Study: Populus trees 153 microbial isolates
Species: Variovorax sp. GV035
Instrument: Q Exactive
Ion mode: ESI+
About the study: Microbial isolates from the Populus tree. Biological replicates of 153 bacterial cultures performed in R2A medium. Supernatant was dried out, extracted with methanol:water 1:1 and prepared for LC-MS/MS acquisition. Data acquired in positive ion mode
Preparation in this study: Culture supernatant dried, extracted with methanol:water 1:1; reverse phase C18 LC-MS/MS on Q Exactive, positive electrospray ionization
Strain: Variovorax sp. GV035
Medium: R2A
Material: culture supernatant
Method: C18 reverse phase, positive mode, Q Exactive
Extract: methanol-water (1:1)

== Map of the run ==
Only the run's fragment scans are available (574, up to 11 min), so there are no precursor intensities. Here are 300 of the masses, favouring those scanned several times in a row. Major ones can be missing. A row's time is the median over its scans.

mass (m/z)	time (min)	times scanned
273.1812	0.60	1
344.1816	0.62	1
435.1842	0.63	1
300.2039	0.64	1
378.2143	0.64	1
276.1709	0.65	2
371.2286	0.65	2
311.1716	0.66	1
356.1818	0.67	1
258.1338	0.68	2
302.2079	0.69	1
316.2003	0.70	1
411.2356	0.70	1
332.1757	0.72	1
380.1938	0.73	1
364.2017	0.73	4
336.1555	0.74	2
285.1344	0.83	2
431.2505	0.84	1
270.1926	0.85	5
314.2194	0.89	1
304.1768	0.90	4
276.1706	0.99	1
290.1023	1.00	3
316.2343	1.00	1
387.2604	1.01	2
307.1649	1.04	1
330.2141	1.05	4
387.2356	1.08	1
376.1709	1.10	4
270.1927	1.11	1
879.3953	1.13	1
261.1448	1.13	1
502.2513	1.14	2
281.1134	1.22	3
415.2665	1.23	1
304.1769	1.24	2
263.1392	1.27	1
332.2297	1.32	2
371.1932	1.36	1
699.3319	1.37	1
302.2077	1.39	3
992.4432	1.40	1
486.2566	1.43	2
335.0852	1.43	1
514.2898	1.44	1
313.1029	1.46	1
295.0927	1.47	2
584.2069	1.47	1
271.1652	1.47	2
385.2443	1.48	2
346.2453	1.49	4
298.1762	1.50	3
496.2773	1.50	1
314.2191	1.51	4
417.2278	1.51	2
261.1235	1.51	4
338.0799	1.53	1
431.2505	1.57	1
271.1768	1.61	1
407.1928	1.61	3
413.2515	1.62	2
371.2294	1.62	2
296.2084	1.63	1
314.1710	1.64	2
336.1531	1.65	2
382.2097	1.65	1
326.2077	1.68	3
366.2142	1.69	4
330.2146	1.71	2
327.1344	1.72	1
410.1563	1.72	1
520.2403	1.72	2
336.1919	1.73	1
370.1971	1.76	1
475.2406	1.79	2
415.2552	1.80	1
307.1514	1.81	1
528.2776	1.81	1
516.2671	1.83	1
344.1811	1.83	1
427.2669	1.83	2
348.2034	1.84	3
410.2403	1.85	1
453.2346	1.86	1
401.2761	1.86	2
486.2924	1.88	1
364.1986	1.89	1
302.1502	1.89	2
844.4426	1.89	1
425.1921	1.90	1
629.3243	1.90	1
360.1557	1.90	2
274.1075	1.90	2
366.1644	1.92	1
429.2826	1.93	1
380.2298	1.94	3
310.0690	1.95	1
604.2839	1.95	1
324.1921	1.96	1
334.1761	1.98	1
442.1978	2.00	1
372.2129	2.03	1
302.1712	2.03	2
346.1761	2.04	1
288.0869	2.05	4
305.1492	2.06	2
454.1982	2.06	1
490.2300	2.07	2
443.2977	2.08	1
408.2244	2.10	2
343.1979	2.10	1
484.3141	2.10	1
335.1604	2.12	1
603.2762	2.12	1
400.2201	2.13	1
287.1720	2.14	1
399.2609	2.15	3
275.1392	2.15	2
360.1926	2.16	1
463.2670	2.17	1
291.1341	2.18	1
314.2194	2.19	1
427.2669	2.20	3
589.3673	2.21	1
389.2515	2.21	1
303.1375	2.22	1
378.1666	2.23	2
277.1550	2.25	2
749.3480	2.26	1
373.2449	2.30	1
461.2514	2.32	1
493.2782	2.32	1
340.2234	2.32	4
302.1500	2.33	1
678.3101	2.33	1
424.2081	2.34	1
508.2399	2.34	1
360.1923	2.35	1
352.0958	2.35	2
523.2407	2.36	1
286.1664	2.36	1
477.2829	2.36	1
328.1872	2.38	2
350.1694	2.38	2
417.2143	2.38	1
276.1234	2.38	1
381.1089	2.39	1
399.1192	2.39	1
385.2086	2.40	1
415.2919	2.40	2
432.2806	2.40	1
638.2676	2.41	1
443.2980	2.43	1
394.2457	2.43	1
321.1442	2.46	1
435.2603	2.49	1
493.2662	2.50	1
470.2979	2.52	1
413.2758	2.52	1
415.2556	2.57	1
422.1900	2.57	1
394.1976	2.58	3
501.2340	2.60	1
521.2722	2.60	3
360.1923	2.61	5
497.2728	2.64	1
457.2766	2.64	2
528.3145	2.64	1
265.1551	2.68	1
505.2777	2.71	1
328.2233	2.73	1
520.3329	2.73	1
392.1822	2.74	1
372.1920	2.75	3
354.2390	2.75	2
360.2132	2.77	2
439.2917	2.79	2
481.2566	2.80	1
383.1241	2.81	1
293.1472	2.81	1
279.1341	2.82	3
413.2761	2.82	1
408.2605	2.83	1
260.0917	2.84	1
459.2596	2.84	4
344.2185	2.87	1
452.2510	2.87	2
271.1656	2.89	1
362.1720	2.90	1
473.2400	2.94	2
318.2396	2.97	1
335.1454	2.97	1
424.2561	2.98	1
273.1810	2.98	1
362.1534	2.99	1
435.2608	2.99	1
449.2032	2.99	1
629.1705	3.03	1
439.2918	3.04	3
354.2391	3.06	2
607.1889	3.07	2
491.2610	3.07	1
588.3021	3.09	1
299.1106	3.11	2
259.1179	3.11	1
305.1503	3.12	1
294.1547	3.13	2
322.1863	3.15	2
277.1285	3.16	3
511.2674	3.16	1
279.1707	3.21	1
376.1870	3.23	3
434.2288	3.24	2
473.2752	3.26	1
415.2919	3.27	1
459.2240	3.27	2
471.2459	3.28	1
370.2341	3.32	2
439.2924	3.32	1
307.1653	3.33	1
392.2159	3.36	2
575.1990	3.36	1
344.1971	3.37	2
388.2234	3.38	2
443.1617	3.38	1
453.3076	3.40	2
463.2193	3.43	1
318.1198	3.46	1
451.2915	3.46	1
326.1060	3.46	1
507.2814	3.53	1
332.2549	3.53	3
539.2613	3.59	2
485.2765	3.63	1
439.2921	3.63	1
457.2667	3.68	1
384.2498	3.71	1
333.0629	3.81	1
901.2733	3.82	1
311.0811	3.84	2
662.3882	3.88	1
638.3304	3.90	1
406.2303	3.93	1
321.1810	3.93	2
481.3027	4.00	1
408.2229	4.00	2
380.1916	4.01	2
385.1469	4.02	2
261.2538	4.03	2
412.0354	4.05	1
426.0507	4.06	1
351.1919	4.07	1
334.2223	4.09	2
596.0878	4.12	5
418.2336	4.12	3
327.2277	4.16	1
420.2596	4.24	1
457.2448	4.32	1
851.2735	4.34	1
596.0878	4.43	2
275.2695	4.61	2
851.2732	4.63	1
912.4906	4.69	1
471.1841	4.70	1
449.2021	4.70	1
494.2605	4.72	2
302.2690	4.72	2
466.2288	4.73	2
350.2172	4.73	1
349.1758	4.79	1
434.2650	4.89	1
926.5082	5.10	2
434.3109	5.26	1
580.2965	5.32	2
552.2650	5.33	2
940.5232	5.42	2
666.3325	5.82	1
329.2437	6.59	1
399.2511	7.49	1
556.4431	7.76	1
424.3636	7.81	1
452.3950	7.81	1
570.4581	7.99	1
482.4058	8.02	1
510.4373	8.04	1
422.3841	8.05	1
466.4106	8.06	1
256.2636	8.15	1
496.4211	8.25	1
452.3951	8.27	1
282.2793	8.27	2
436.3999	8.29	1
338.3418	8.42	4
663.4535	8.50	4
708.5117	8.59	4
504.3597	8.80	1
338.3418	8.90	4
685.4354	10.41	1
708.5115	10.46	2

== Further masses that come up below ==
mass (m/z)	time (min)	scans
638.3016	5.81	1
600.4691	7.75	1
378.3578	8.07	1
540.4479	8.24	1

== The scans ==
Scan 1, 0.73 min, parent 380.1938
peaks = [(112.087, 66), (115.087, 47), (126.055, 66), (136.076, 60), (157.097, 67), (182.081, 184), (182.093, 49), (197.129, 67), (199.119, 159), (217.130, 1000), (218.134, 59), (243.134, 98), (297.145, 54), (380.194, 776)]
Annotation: [M+H]+ of C17H25N5O5; a weak lead is CC(=O)NC(CCCN=C(N)N)C(=O)NC(Cc1ccc(O)cc1)C(=O)O or something close to it.
Assigned peaks: 380.194: precursor | 297.145: C14H21N2O5+ | 243.134: C11H19N2O4+ | 217.130: C8H17N4O3+ | 199.119: C8H15N4O2+ | 197.129: C10H17N2O2+ | 182.093: C8H12N3O2+ | 182.081: C9H12NO3+ | 157.097: C7H13N2O2+ | 136.076: C8H10NO+ | 126.055: C6H8NO2+ | 115.087: C5H11N2O+ | 112.087: C5H10N3+
Possible structures for C17H25N5O5 [M+H]+ (probability): CC(=O)NC(CCCN=C(N)N)C(=O)NC(Cc1ccc(O)cc1)C(=O)O: 0.26 | other: 0.74

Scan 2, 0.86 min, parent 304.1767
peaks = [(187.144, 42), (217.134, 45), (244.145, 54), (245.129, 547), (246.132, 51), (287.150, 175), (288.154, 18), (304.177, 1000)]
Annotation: [M+H]+ of C15H21N5O2; a weak lead is N=C(N)NCCCC1NC(=O)C(Cc2ccccc2)NC1=O or something close to it.
Assigned peaks: 304.177: precursor | 287.150: C15H19N4O2+ | 245.129: C14H17N2O2+ | 244.145: C14H18N3O+ | 217.134: C13H17N2O+ | 187.144: C9H19N2O2+

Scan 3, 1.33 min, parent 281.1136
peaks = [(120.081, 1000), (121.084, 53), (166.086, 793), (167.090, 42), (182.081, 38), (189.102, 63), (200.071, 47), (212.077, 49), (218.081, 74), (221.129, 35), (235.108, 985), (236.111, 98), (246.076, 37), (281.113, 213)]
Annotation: Tentative: Asp-Phe (C13H16N2O5, [M+H]+), NC(CC(=O)O)C(=O)NC(Cc1ccccc1)C(=O)O, or a close isomer.
Assigned peaks: 281.113: precursor | 246.076: C13H12NO4+ | 235.108: C12H15N2O3+ | 200.071: C12H10NO2+ | 166.086: C9H12NO2+

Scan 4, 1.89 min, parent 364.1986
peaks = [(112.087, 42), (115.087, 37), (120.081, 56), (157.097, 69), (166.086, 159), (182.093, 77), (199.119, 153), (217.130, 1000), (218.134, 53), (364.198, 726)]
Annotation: [M+H]+ of C17H25N5O4; a weak lead is CC(=O)NC(CCCN=C(N)N)C(=O)NC(Cc1ccccc1)C(=O)O or something close to it.
Assigned peaks: 364.198: precursor | 217.130: C8H17N4O3+ | 199.119: C8H15N4O2+ | 182.093: C8H12N3O2+ | 166.086: C9H12NO2+ | 157.097: C7H13N2O2+ | 112.087: C5H10N3+
Possible structures for C17H25N5O4 [M+H]+ (probability): CC(=O)NC(CCCN=C(N)N)C(=O)NC(Cc1ccccc1)C(=O)O: 0.41 | other: 0.59

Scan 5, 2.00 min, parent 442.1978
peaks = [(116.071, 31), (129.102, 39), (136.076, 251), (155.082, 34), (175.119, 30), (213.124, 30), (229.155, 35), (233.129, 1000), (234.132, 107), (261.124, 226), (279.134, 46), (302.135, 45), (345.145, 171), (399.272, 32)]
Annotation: [M+H]+ of C23H27N3O6; a weak lead is Pro-Tyr-Tyr, O=C(O)C(Cc1ccc(O)cc1)NC(=O)C(Cc1ccc(O)cc1)NC(=O)C1CCCN1 or something close to it. Likely class: Polypeptides.
Assigned peaks: 345.145: C18H21N2O5+ | 302.135: C12H20N3O6+ | 279.134: C14H19N2O4+ | 261.124: C14H17N2O3+ | 233.129: C13H17N2O2+ | 136.076: C8H10NO+
Possible structures for C23H27N3O6 [M+H]+ (probability): Pro-Tyr-Tyr, O=C(O)C(Cc1ccc(O)cc1)NC(=O)C(Cc1ccc(O)cc1)NC(=O)C1CCCN1: 0.38 | other: 0.62

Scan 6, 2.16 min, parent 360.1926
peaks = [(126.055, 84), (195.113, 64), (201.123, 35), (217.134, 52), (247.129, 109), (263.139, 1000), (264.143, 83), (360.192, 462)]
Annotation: [M+H]+ of C19H25N3O4; a weak lead is Pro-Pro-Phe, O=C(O)C(Cc1ccccc1)NC(=O)C1CCCN1C(=O)C1CCCN1 or something close to it.
Assigned peaks: 360.192: precursor | 263.139: C14H19N2O3+ | 217.134: C13H17N2O+ | 195.113: C10H15N2O2+ | 126.055: C6H8NO2+

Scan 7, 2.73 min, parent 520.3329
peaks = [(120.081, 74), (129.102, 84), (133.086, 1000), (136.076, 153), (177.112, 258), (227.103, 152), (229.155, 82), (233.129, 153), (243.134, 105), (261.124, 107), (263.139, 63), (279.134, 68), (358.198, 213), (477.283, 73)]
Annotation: [M+NH4]+ of C22H46O12; probably undecaethylene glycol, OCCOCCOCCOCCOCCOCCOCCOCCOCCOCCOCCO or a near isomer.
Assigned peaks: 177.112: C8H17O4+ | 133.086: C6H13O3+
Possible structures for C22H46O12 [M+NH4]+ (probability): undecaethylene glycol, OCCOCCOCCOCCOCCOCCOCCOCCOCCOCCOCCO: 0.38 | other: 0.62

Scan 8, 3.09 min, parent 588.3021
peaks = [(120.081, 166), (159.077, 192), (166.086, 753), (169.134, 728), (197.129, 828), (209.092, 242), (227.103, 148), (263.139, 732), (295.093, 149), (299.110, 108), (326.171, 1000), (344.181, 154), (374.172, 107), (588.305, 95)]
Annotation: [M+H]+ of C29H41N5O8; probably CC(C)C(NC(=O)C1CCCN1)C(=O)NC(CCC(=O)O)C(=O)N1CCCC1C(=O)NC(Cc1ccccc1)C(=O)O or a near isomer.
Assigned peaks: 588.305: precursor | 374.172: C19H24N3O5+ | 344.181: C15H26N3O6+ | 326.171: C15H24N3O5+ | 295.093: C13H15N2O6+ | 263.139: C14H19N2O3+ | 227.103: C10H15N2O4+ | 209.092: C10H13N2O3+ | 197.129: C10H17N2O2+ | 169.134: C9H17N2O+ | 166.086: C9H12NO2+ | 159.077: C6H11N2O3+

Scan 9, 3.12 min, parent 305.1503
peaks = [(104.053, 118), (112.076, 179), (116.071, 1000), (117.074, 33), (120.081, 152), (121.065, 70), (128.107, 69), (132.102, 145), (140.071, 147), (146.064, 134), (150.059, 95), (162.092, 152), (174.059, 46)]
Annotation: [M+H]+ of C16H20N2O4; a weak lead is CC(=O)NC(Cc1ccccc1)C(=O)N1CCCC1C(=O)O or something close to it. This scan alone may not settle the call.
Assigned peaks: 162.092: C10H12NO+ | 140.071: C7H10NO2+ | 132.102: C6H14NO2+ | 128.107: C7H14NO+ | 121.065: C8H9O+ | 116.071: C5H10NO2+ | 112.076: C6H10NO+

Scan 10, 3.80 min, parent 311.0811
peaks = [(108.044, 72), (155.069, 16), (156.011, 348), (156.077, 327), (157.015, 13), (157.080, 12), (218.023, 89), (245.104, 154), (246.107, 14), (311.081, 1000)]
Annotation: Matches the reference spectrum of Sulfadimethoxine. Formula C12H14N4O4S, ion [M+H]+, structure COc1cc(NS(=O)(=O)c2ccc(N)cc2)nc(OC)n1.
Assigned peaks: 311.081: precursor | 245.104: C12H13N4O2+ | 218.023: C6H8N3O4S+ (piece *S(=O)(=O)Nc1cc(OC)nc(OC)n1) | 156.077: C6H10N3O2+ (piece *Nc1cc(OC)nc(OC)n1) | 156.011: C6H6NO2S+ (piece *S(=O)(=O)c1ccc(N)cc1) | 108.044: C6H6NO+

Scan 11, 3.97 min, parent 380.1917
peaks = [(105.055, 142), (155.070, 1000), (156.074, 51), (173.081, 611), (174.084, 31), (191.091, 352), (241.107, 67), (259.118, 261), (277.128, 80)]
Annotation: [M+NH4]+ of C16H26O9; best candidate, uncertain: CC(O)CC(=O)OC(C)CC(=O)OC(C)CC(=O)OC(C)CC(=O)O. Likely class: Carboxylic acids and derivatives.
Assigned peaks: 277.128: C12H21O7+ | 259.118: C12H19O6+ | 191.091: C8H15O5+ | 173.081: C8H13O4+ | 155.070: C8H11O3+ | 105.055: C4H9O3+
Possible structures for C16H26O9 [M+NH4]+ (probability): CC(O)CC(=O)OC(C)CC(=O)OC(C)CC(=O)OC(C)CC(=O)O: 0.57 | other: 0.43

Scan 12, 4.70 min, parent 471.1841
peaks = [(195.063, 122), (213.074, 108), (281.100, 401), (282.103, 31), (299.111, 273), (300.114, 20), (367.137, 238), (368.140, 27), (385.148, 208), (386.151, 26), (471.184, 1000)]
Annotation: Likely CC(O)CC(=O)OC(C)CC(=O)OC(C)CC(=O)OC(C)CC(=O)OC(C)CC(=O)O (C20H32O11, [M+Na]+).
Assigned peaks: 471.184: precursor | 385.148: C16H26NaO9+ | 367.137: C16H24NaO8+ | 299.111: C12H20NaO7+ | 281.100: C12H18NaO6+ | 213.074: C8H14NaO5+ | 195.063: C8H12NaO4+
Possible structures for C20H32O11 [M+Na]+ (probability): CC(O)CC(=O)OC(C)CC(=O)OC(C)CC(=O)OC(C)CC(=O)OC(C)CC(=O)O: 0.78 | other: 0.22

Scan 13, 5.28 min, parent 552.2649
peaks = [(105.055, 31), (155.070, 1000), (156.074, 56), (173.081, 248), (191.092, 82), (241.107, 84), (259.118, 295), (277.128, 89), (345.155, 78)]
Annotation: Likely CC(O)CC(=O)OC(C)CC(=O)OC(C)CC(=O)OC(C)CC(=O)OC(C)CC(=O)OC(C)CC(=O)O (C24H38O13, [M+NH4]+).
Assigned peaks: 345.155: C16H25O8+ | 277.128: C12H21O7+ | 259.118: C12H19O6+ | 241.107: C12H17O5+ | 191.092: C8H15O5+ | 173.081: C8H13O4+ | 155.070: C8H11O3+
Possible structures for C24H38O13 [M+NH4]+ (probability): CC(O)CC(=O)OC(C)CC(=O)OC(C)CC(=O)OC(C)CC(=O)OC(C)CC(=O)OC(C)CC(=O)O: 0.75 | other: 0.25

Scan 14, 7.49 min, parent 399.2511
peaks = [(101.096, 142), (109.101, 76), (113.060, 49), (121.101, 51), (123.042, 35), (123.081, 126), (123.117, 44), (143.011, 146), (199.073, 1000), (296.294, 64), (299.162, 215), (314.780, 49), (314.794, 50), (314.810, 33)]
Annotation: Likely Tri(butoxyethyl)phosphate, CCCCOCCOP(=O)(OCCOCCCC)OCCOCCCC (C18H39O7P, [M+H]+).
Assigned peaks: 299.162: C12H28O6P+ (piece *OP(=O)(OCCOCCCC)OCCOCCCC) | 199.073: C6H16O5P+ | 143.011: C2H8O5P+ | 123.117: C9H15+ | 123.081: C8H11O+ | 121.101: C9H13+ | 113.060: C6H9O2+ | 109.101: C8H13+ | 101.096: C6H13O+ (piece *CCOCCCC)
Possible structures for C18H39O7P [M+H]+ (probability): Tri(butoxyethyl)phosphate, CCCCOCCOP(=O)(OCCOCCCC)OCCOCCCC: 0.87 | other: 0.13

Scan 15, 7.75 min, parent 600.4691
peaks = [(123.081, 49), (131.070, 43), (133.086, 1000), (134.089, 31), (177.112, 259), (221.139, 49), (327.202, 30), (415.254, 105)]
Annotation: [M+NH4]+ of C30H62O10; probably Polidocanol, CCCCCCCCCCCCOCCOCCOCCOCCOCCOCCOCCOCCOCCO or a near isomer.
Assigned peaks: 415.254: C18H39O10+ | 221.139: C10H21O5+ | 177.112: C8H17O4+ | 133.086: C6H13O3+ | 131.070: C6H11O3+ | 123.081: C8H11O+

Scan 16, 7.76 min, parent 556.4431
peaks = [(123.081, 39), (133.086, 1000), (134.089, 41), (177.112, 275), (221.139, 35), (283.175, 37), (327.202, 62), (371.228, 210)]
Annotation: [M+NH4]+ of C28H58O9; a weak lead is Octaethylene glycol monododecyl ether, CCCCCCCCCCCCOCCOCCOCCOCCOCCOCCOCCOCCO or something close to it.
Assigned peaks: 371.228: C16H35O9+ | 327.202: C14H31O8+ | 177.112: C8H17O4+ | 133.086: C6H13O3+

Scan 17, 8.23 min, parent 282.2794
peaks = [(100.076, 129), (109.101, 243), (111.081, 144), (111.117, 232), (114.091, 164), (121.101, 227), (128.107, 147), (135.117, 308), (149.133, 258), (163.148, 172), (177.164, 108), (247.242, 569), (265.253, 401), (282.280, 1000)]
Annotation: A weak lead: FA 18:1 amide, C18H35NO, [M+H]+.
Assigned peaks: 282.280: precursor | 265.253: C18H33O+ | 247.242: C18H31+ | 149.133: C11H17+ | 135.117: C10H15+ | 128.107: C7H14NO+ | 121.101: C9H13+ | 114.091: C6H12NO+ | 111.117: C8H15+ | 111.081: C7H11O+ | 109.101: C8H13+ | 100.076: C5H10NO+

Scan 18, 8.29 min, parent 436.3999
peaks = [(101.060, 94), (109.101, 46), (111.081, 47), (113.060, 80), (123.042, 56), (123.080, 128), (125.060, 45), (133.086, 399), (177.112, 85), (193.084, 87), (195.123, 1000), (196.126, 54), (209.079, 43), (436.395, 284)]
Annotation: [M+NH4]+ of C24H50O5; a weak lead is 2-[2-[2-(2-hexadecoxyethoxy)ethoxy]ethoxy]ethanol, CCCCCCCCCCCCCCCCOCCOCCOCCOCCO or something close to it. Likely class: Organooxygen compounds.
Assigned peaks: 436.395: precursor | 195.123: C8H19O5+ | 125.060: C7H9O2+ | 123.080: C8H11O+ | 113.060: C6H9O2+ | 111.081: C7H11O+ | 109.101: C8H13+ | 101.060: C5H9O2+

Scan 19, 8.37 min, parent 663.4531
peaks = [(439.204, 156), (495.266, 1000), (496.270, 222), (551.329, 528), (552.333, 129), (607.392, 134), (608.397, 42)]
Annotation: Likely Tris(2,4-di-tert-butylphenyl)phosphate, CC(C)(C)c1ccc(OP(=O)(Oc2ccc(C(C)(C)C)cc2C(C)(C)C)Oc2ccc(C(C)(C)C)cc2C(C)(C)C)c(C(C)(C)C)c1 (C42H63O4P, [M+H]+).
Assigned peaks: 607.392: C38H56O4P+ | 551.329: C34H48O4P+ | 495.266: C30H40O4P+ | 439.204: C26H32O4P+
Possible structures for C42H63O4P [M+H]+ (probability): Tris(2,4-di-tert-butylphenyl)phosphate, CC(C)(C)c1ccc(OP(=O)(Oc2ccc(C(C)(C)C)cc2C(C)(C)C)Oc2ccc(C(C)(C)C)cc2C(C)(C)C)c(C(C)(C)C)c1: 0.83 | other: 0.17

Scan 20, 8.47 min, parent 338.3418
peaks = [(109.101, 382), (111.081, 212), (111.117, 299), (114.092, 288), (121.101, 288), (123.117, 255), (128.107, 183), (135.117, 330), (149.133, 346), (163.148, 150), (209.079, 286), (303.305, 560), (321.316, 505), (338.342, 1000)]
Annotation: C22H43NO, [M+H]+: FA 22:1 amide or an isomer (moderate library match).
Assigned peaks: 338.342: precursor | 321.316: C22H41O+ | 303.305: C22H39+ | 163.148: C12H19+ | 149.133: C11H17+ | 135.117: C10H15+ | 128.107: C7H14NO+ | 123.117: C9H15+ | 121.101: C9H13+ | 114.092: C6H12NO+ | 111.117: C8H15+ | 109.101: C8H13+

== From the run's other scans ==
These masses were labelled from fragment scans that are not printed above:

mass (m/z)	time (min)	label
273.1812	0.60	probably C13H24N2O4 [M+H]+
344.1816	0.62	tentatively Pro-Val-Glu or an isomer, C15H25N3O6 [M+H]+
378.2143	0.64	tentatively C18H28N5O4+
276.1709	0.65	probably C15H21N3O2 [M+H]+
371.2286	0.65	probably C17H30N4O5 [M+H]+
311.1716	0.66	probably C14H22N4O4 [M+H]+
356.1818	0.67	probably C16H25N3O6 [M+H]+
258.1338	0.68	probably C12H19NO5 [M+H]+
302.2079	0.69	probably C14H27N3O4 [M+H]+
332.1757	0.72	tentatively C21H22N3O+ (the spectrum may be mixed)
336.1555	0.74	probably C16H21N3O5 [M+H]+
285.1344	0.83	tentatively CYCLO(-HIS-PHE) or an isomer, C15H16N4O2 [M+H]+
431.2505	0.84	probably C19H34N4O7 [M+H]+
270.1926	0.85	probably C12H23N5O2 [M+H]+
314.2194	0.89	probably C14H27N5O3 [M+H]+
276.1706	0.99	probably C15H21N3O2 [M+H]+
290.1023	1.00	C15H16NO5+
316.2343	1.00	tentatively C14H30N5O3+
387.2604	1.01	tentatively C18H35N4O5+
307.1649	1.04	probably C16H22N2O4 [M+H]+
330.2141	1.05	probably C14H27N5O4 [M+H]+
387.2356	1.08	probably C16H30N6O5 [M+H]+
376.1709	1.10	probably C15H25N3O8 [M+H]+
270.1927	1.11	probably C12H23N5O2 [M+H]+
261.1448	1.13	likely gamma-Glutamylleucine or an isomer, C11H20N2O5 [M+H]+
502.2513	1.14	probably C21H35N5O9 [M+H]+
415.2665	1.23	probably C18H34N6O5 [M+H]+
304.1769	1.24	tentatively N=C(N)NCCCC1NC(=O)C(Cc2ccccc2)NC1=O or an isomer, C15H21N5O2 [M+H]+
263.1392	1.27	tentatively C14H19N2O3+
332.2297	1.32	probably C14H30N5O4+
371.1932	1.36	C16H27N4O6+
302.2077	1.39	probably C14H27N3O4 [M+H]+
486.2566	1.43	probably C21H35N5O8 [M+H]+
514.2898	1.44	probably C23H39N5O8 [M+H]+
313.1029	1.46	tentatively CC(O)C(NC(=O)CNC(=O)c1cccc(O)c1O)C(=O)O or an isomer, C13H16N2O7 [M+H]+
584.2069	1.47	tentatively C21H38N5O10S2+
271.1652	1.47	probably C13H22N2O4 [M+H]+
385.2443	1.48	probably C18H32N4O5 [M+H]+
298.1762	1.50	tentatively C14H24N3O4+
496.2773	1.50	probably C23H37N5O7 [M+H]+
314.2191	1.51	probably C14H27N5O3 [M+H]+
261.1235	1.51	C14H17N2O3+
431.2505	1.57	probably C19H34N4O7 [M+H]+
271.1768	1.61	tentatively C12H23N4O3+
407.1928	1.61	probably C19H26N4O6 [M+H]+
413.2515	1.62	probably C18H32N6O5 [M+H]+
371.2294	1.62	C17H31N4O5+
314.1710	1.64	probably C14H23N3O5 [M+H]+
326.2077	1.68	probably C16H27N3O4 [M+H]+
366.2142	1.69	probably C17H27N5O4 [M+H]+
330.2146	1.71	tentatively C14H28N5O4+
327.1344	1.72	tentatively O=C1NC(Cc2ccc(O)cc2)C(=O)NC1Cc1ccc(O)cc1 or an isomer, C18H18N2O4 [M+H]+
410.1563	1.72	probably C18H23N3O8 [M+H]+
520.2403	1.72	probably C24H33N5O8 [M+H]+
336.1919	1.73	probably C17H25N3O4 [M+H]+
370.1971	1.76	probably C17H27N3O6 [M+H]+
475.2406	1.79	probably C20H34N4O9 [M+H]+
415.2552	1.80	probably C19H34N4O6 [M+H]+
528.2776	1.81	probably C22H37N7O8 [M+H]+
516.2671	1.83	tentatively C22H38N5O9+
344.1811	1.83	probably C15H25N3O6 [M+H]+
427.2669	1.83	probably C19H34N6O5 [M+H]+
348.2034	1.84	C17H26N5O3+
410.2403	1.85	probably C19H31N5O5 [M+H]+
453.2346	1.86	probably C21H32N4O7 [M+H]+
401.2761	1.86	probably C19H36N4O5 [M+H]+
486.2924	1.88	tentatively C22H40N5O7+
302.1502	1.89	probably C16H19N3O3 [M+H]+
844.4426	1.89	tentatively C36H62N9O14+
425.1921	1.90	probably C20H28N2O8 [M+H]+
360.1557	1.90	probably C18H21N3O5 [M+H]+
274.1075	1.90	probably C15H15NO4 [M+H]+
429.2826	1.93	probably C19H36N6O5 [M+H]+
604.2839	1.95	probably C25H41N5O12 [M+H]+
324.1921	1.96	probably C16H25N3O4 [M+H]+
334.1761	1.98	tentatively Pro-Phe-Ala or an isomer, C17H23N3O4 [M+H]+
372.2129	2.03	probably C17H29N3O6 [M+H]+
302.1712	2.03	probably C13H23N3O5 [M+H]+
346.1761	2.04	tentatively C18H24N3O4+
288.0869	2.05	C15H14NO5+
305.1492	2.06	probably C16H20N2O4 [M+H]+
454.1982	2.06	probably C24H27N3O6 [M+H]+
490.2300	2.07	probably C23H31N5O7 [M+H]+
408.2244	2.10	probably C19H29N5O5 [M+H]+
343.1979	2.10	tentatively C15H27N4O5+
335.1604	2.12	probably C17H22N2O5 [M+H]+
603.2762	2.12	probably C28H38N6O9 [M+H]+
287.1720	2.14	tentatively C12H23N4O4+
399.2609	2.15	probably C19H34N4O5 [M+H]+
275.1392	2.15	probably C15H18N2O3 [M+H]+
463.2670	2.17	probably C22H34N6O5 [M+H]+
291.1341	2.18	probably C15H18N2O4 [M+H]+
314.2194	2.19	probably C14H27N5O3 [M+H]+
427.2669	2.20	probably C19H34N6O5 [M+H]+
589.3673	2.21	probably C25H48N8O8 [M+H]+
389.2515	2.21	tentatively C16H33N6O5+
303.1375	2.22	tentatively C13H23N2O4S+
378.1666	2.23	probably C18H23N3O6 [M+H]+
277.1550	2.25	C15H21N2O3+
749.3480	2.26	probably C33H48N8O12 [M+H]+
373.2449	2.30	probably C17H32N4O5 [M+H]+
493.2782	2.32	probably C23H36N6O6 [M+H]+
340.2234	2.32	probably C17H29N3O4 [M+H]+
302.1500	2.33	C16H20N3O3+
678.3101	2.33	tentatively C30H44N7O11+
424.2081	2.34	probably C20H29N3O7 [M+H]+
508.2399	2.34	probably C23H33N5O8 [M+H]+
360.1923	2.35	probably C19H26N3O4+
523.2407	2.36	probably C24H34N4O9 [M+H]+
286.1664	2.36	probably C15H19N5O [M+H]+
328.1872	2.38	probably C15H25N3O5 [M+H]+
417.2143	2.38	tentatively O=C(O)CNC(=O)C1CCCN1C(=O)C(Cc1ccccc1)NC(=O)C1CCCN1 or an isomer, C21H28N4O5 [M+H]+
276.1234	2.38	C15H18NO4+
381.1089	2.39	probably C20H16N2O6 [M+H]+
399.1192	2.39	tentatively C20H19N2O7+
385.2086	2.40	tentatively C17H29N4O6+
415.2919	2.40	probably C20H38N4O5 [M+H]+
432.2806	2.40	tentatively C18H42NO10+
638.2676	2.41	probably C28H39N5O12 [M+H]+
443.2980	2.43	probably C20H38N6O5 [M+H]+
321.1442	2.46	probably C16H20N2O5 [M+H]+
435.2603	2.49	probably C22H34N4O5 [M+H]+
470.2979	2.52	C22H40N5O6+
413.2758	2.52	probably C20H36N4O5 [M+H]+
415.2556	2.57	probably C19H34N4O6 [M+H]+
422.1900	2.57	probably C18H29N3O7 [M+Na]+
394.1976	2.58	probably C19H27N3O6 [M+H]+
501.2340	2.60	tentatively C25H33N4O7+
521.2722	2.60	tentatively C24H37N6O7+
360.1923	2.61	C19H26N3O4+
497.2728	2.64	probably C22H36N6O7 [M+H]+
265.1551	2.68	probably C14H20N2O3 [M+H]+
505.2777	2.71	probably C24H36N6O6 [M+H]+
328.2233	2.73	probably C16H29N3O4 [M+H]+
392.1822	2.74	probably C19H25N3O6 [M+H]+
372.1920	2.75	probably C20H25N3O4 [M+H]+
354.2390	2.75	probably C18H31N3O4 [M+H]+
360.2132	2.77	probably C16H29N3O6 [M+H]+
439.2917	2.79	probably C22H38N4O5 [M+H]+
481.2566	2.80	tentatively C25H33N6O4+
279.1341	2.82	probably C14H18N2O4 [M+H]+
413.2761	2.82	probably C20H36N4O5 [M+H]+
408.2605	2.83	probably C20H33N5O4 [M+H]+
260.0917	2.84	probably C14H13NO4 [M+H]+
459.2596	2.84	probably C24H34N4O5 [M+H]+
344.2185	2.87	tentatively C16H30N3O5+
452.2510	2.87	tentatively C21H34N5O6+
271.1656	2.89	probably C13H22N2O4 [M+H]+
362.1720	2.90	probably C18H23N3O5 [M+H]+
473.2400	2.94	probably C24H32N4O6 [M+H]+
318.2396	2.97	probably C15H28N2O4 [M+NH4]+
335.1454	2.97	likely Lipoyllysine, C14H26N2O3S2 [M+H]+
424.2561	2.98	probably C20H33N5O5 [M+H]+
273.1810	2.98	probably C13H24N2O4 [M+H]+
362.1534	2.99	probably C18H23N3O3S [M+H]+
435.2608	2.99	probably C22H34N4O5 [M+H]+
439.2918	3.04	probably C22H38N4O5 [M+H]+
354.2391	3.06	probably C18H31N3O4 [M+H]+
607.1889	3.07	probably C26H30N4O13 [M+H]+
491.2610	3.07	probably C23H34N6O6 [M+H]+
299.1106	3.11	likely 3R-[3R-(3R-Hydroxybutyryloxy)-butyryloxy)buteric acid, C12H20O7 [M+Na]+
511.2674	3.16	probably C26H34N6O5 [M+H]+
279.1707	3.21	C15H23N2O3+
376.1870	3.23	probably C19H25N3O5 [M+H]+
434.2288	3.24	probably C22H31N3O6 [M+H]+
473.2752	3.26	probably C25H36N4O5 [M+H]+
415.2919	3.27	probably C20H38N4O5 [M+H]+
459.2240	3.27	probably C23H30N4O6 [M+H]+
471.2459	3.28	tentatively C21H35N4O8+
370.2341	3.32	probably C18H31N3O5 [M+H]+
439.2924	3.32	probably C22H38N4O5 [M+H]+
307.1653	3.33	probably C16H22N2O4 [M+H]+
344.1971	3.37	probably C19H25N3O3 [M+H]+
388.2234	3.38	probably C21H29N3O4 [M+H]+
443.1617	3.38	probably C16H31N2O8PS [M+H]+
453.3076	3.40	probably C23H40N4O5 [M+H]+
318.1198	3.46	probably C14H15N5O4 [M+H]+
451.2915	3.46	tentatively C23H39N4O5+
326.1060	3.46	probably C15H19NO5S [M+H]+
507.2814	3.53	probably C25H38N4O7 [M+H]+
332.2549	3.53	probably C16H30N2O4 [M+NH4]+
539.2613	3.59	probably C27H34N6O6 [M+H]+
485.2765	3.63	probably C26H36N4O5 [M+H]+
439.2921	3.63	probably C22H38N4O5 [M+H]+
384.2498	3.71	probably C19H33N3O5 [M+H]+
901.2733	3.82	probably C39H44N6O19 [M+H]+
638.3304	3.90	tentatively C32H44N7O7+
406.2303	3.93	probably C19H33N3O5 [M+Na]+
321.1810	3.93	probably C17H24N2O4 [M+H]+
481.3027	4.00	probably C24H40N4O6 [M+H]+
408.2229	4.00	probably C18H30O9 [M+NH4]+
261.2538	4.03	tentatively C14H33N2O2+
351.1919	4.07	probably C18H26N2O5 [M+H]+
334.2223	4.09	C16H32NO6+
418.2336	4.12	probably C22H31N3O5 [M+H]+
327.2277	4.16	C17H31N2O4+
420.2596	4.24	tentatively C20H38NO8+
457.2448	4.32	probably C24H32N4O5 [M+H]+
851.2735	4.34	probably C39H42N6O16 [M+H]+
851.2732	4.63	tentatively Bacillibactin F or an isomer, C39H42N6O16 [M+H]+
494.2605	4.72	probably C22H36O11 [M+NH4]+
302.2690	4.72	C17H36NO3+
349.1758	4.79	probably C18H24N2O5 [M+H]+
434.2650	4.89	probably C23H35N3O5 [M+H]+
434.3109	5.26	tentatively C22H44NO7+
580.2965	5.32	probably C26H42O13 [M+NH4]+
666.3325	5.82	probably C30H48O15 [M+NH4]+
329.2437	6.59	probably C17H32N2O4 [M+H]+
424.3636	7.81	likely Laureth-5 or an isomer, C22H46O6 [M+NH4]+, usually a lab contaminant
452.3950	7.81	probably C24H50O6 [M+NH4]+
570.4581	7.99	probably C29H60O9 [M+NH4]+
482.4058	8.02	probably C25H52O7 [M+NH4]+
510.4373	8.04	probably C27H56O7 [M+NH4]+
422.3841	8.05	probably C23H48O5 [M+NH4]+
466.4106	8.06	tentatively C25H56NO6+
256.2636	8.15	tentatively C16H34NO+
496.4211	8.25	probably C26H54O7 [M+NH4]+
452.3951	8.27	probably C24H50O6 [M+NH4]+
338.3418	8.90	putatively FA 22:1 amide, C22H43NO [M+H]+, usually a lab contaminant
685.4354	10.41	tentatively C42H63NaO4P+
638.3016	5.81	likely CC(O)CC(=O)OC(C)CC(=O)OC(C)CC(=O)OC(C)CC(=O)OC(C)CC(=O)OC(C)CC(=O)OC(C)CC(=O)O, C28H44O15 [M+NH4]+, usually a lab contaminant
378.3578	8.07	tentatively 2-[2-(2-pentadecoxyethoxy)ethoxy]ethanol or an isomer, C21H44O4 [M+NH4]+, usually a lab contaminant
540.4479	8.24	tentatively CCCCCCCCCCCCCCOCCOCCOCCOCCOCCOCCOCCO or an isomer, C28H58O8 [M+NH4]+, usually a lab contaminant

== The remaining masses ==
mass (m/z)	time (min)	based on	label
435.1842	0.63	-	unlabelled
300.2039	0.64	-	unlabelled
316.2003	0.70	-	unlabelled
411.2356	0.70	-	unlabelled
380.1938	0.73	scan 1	tentatively CC(=O)NC(CCCN=C(N)N)C(=O)NC(Cc1ccc(O)cc1)C(=O)O or an isomer, C17H25N5O5 [M+H]+
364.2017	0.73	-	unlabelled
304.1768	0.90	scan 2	tentatively N=C(N)NCCCC1NC(=O)C(Cc2ccccc2)NC1=O or an isomer, C15H21N5O2 [M+H]+
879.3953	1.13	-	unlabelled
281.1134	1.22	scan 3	tentatively Asp-Phe or an isomer, C13H16N2O5 [M+H]+
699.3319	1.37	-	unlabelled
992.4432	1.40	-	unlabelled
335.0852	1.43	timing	probably [M+Na]+ of the molecule that gives 313.1029 (tentatively CC(O)C(NC(=O)CNC(=O)c1cccc(O)c1O)C(=O)O or an isomer)
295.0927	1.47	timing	probably [M+H-H2O]+ of the molecule that gives 313.1029 (tentatively CC(O)C(NC(=O)CNC(=O)c1cccc(O)c1O)C(=O)O or an isomer)
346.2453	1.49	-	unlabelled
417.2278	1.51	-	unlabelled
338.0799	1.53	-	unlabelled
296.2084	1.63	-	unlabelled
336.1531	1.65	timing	probably [M+Na]+ of the molecule that gives 314.1710 (C14H23N3O5)
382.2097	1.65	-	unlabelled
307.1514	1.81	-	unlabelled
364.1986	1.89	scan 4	tentatively CC(=O)NC(CCCN=C(N)N)C(=O)NC(Cc1ccccc1)C(=O)O or an isomer, C17H25N5O4 [M+H]+
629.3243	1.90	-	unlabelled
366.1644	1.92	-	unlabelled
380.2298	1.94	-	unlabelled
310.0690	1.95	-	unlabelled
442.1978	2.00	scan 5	tentatively Pro-Tyr-Tyr or an isomer, C23H27N3O6 [M+H]+
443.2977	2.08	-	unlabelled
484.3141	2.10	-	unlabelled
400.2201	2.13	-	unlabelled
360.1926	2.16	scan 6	tentatively Pro-Pro-Phe or an isomer, C19H25N3O4 [M+H]+
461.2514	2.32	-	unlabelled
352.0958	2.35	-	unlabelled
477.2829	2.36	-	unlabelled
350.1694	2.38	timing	probably [M+Na]+ of the molecule that gives 328.1872 (C15H25N3O5)
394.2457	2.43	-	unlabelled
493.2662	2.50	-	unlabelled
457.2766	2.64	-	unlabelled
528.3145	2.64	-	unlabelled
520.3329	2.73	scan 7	likely undecaethylene glycol or an isomer, C22H46O12 [M+NH4]+, usually a lab contaminant
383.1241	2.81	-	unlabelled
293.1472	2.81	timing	probably [M+Na]+ of the molecule that gives 271.1656 (C13H22N2O4)
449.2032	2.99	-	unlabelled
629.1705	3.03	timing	probably [M+Na]+ of the molecule that gives 607.1889 (C26H30N4O13)
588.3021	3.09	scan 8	likely CC(C)C(NC(=O)C1CCCN1)C(=O)NC(CCC(=O)O)C(=O)N1CCCC1C(=O)NC(Cc1ccccc1)C(=O)O or an isomer, C29H41N5O8 [M+H]+
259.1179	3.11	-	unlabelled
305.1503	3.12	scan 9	tentatively CC(=O)NC(Cc1ccccc1)C(=O)N1CCCC1C(=O)O or an isomer, C16H20N2O4 [M+H]+
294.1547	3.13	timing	probably [M+NH4]+ of the molecule that gives 299.1106 (C12H20O7)
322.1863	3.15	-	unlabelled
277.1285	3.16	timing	probably [M+H]+ of the molecule that gives 299.1106 (C12H20O7)
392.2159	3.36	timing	probably [M+Na]+ of the molecule that gives 370.2341 (C18H31N3O5)
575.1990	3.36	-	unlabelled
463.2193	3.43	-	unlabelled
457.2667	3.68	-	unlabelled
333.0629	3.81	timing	probably [M+Na]+ of the molecule that gives 311.0811 (putatively Sulfadimethoxine), often an added standard
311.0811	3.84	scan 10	putatively Sulfadimethoxine, C12H14N4O4S [M+H]+, often an added standard
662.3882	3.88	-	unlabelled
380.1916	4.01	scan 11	tentatively CC(O)CC(=O)OC(C)CC(=O)OC(C)CC(=O)OC(C)CC(=O)O, C16H26O9 [M+NH4]+
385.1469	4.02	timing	probably [M+Na]+ of the molecule that gives 380.1916 (C16H26O9)
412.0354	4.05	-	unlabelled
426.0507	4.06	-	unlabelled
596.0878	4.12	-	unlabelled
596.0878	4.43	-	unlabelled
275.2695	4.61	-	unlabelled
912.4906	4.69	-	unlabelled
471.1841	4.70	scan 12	likely CC(O)CC(=O)OC(C)CC(=O)OC(C)CC(=O)OC(C)CC(=O)OC(C)CC(=O)O, C20H32O11 [M+Na]+
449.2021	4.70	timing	probably [M+H]+ of the molecule that gives 471.1841 (C20H32O11)
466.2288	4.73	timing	probably [M+NH4]+ of the molecule that gives 471.1841 (C20H32O11)
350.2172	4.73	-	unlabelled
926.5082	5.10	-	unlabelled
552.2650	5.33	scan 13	likely CC(O)CC(=O)OC(C)CC(=O)OC(C)CC(=O)OC(C)CC(=O)OC(C)CC(=O)OC(C)CC(=O)O, C24H38O13 [M+NH4]+, usually a lab contaminant
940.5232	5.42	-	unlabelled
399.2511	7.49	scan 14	likely Tri(butoxyethyl)phosphate, C18H39O7P [M+H]+, usually a lab contaminant
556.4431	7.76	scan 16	tentatively Octaethylene glycol monododecyl ether or an isomer, C28H58O9 [M+NH4]+, usually a lab contaminant
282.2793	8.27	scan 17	tentatively FA 18:1 amide, C18H35NO [M+H]+, usually a lab contaminant
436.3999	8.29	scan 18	tentatively 2-[2-[2-(2-hexadecoxyethoxy)ethoxy]ethoxy]ethanol or an isomer, C24H50O5 [M+NH4]+, usually a lab contaminant
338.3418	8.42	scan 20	tentatively FA 22:1 amide or an isomer, C22H43NO [M+H]+, usually a lab contaminant
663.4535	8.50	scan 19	likely Tris(2,4-di-tert-butylphenyl)phosphate, C42H63O4P [M+H]+, usually a lab contaminant
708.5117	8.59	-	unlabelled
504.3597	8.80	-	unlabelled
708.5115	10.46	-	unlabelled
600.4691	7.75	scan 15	likely Polidocanol or an isomer, C30H62O10 [M+NH4]+, usually a lab contaminant

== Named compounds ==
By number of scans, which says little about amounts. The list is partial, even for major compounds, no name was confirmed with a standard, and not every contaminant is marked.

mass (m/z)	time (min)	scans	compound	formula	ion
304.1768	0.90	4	tentatively N=C(N)NCCCC1NC(=O)C(Cc2ccccc2)NC1=O or an isomer	C15H21N5O2	[M+H]+
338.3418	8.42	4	tentatively FA 22:1 amide or an isomer, usually a lab contaminant	C22H43NO	[M+H]+
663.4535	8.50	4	likely Tris(2,4-di-tert-butylphenyl)phosphate, usually a lab contaminant	C42H63O4P	[M+H]+
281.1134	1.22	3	tentatively Asp-Phe or an isomer	C13H16N2O5	[M+H]+
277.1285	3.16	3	likely 3R-[3R-(3R-Hydroxybutyryloxy)-butyryloxy)buteric acid	C12H20O7	probably [M+H]+
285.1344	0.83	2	tentatively CYCLO(-HIS-PHE) or an isomer	C15H16N4O2	[M+H]+
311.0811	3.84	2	putatively Sulfadimethoxine, often an added standard	C12H14N4O4S	[M+H]+
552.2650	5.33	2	likely CC(O)CC(=O)OC(C)CC(=O)OC(C)CC(=O)OC(C)CC(=O)OC(C)CC(=O)OC(C)CC(=O)O, usually a lab contaminant	C24H38O13	[M+NH4]+
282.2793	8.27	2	tentatively FA 18:1 amide, usually a lab contaminant	C18H35NO	[M+H]+
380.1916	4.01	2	tentatively CC(O)CC(=O)OC(C)CC(=O)OC(C)CC(=O)OC(C)CC(=O)O	C16H26O9	[M+NH4]+
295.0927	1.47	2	tentatively CC(O)C(NC(=O)CNC(=O)c1cccc(O)c1O)C(=O)O or an isomer	C13H16N2O7	probably [M+H-H2O]+
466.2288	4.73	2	likely CC(O)CC(=O)OC(C)CC(=O)OC(C)CC(=O)OC(C)CC(=O)OC(C)CC(=O)O	C20H32O11	probably [M+NH4]+
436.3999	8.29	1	tentatively 2-[2-[2-(2-hexadecoxyethoxy)ethoxy]ethoxy]ethanol or an isomer, usually a lab contaminant	C24H50O5	[M+NH4]+
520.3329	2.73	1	likely undecaethylene glycol or an isomer, usually a lab contaminant	C22H46O12	[M+NH4]+
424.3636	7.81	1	likely Laureth-5 or an isomer, usually a lab contaminant	C22H46O6	[M+NH4]+
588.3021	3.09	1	likely CC(C)C(NC(=O)C1CCCN1)C(=O)NC(CCC(=O)O)C(=O)N1CCCC1C(=O)NC(Cc1ccccc1)C(=O)O or an isomer	C29H41N5O8	[M+H]+
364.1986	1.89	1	tentatively CC(=O)NC(CCCN=C(N)N)C(=O)NC(Cc1ccccc1)C(=O)O or an isomer	C17H25N5O4	[M+H]+
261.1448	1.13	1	likely gamma-Glutamylleucine or an isomer	C11H20N2O5	[M+H]+
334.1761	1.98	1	tentatively Pro-Phe-Ala or an isomer	C17H23N3O4	[M+H]+
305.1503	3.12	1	tentatively CC(=O)NC(Cc1ccccc1)C(=O)N1CCCC1C(=O)O or an isomer	C16H20N2O4	[M+H]+
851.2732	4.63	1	tentatively Bacillibactin F or an isomer	C39H42N6O16	[M+H]+
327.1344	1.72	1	tentatively O=C1NC(Cc2ccc(O)cc2)C(=O)NC1Cc1ccc(O)cc1 or an isomer	C18H18N2O4	[M+H]+
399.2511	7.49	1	likely Tri(butoxyethyl)phosphate, usually a lab contaminant	C18H39O7P	[M+H]+
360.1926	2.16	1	tentatively Pro-Pro-Phe or an isomer	C19H25N3O4	[M+H]+
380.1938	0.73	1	tentatively CC(=O)NC(CCCN=C(N)N)C(=O)NC(Cc1ccc(O)cc1)C(=O)O or an isomer	C17H25N5O5	[M+H]+
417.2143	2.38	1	tentatively O=C(O)CNC(=O)C1CCCN1C(=O)C(Cc1ccccc1)NC(=O)C1CCCN1 or an isomer	C21H28N4O5	[M+H]+
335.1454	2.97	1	likely Lipoyllysine	C14H26N2O3S2	[M+H]+
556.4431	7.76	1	tentatively Octaethylene glycol monododecyl ether or an isomer, usually a lab contaminant	C28H58O9	[M+NH4]+
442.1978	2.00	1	tentatively Pro-Tyr-Tyr or an isomer	C23H27N3O6	[M+H]+
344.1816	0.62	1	tentatively Pro-Val-Glu or an isomer	C15H25N3O6	[M+H]+
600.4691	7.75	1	likely Polidocanol or an isomer, usually a lab contaminant	C30H62O10	[M+NH4]+
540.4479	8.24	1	tentatively CCCCCCCCCCCCCCOCCOCCOCCOCCOCCOCCOCCO or an isomer, usually a lab contaminant	C28H58O8	[M+NH4]+
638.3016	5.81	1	likely CC(O)CC(=O)OC(C)CC(=O)OC(C)CC(=O)OC(C)CC(=O)OC(C)CC(=O)OC(C)CC(=O)OC(C)CC(=O)O, usually a lab contaminant	C28H44O15	[M+NH4]+
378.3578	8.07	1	tentatively 2-[2-(2-pentadecoxyethoxy)ethoxy]ethanol or an isomer, usually a lab contaminant	C21H44O4	[M+NH4]+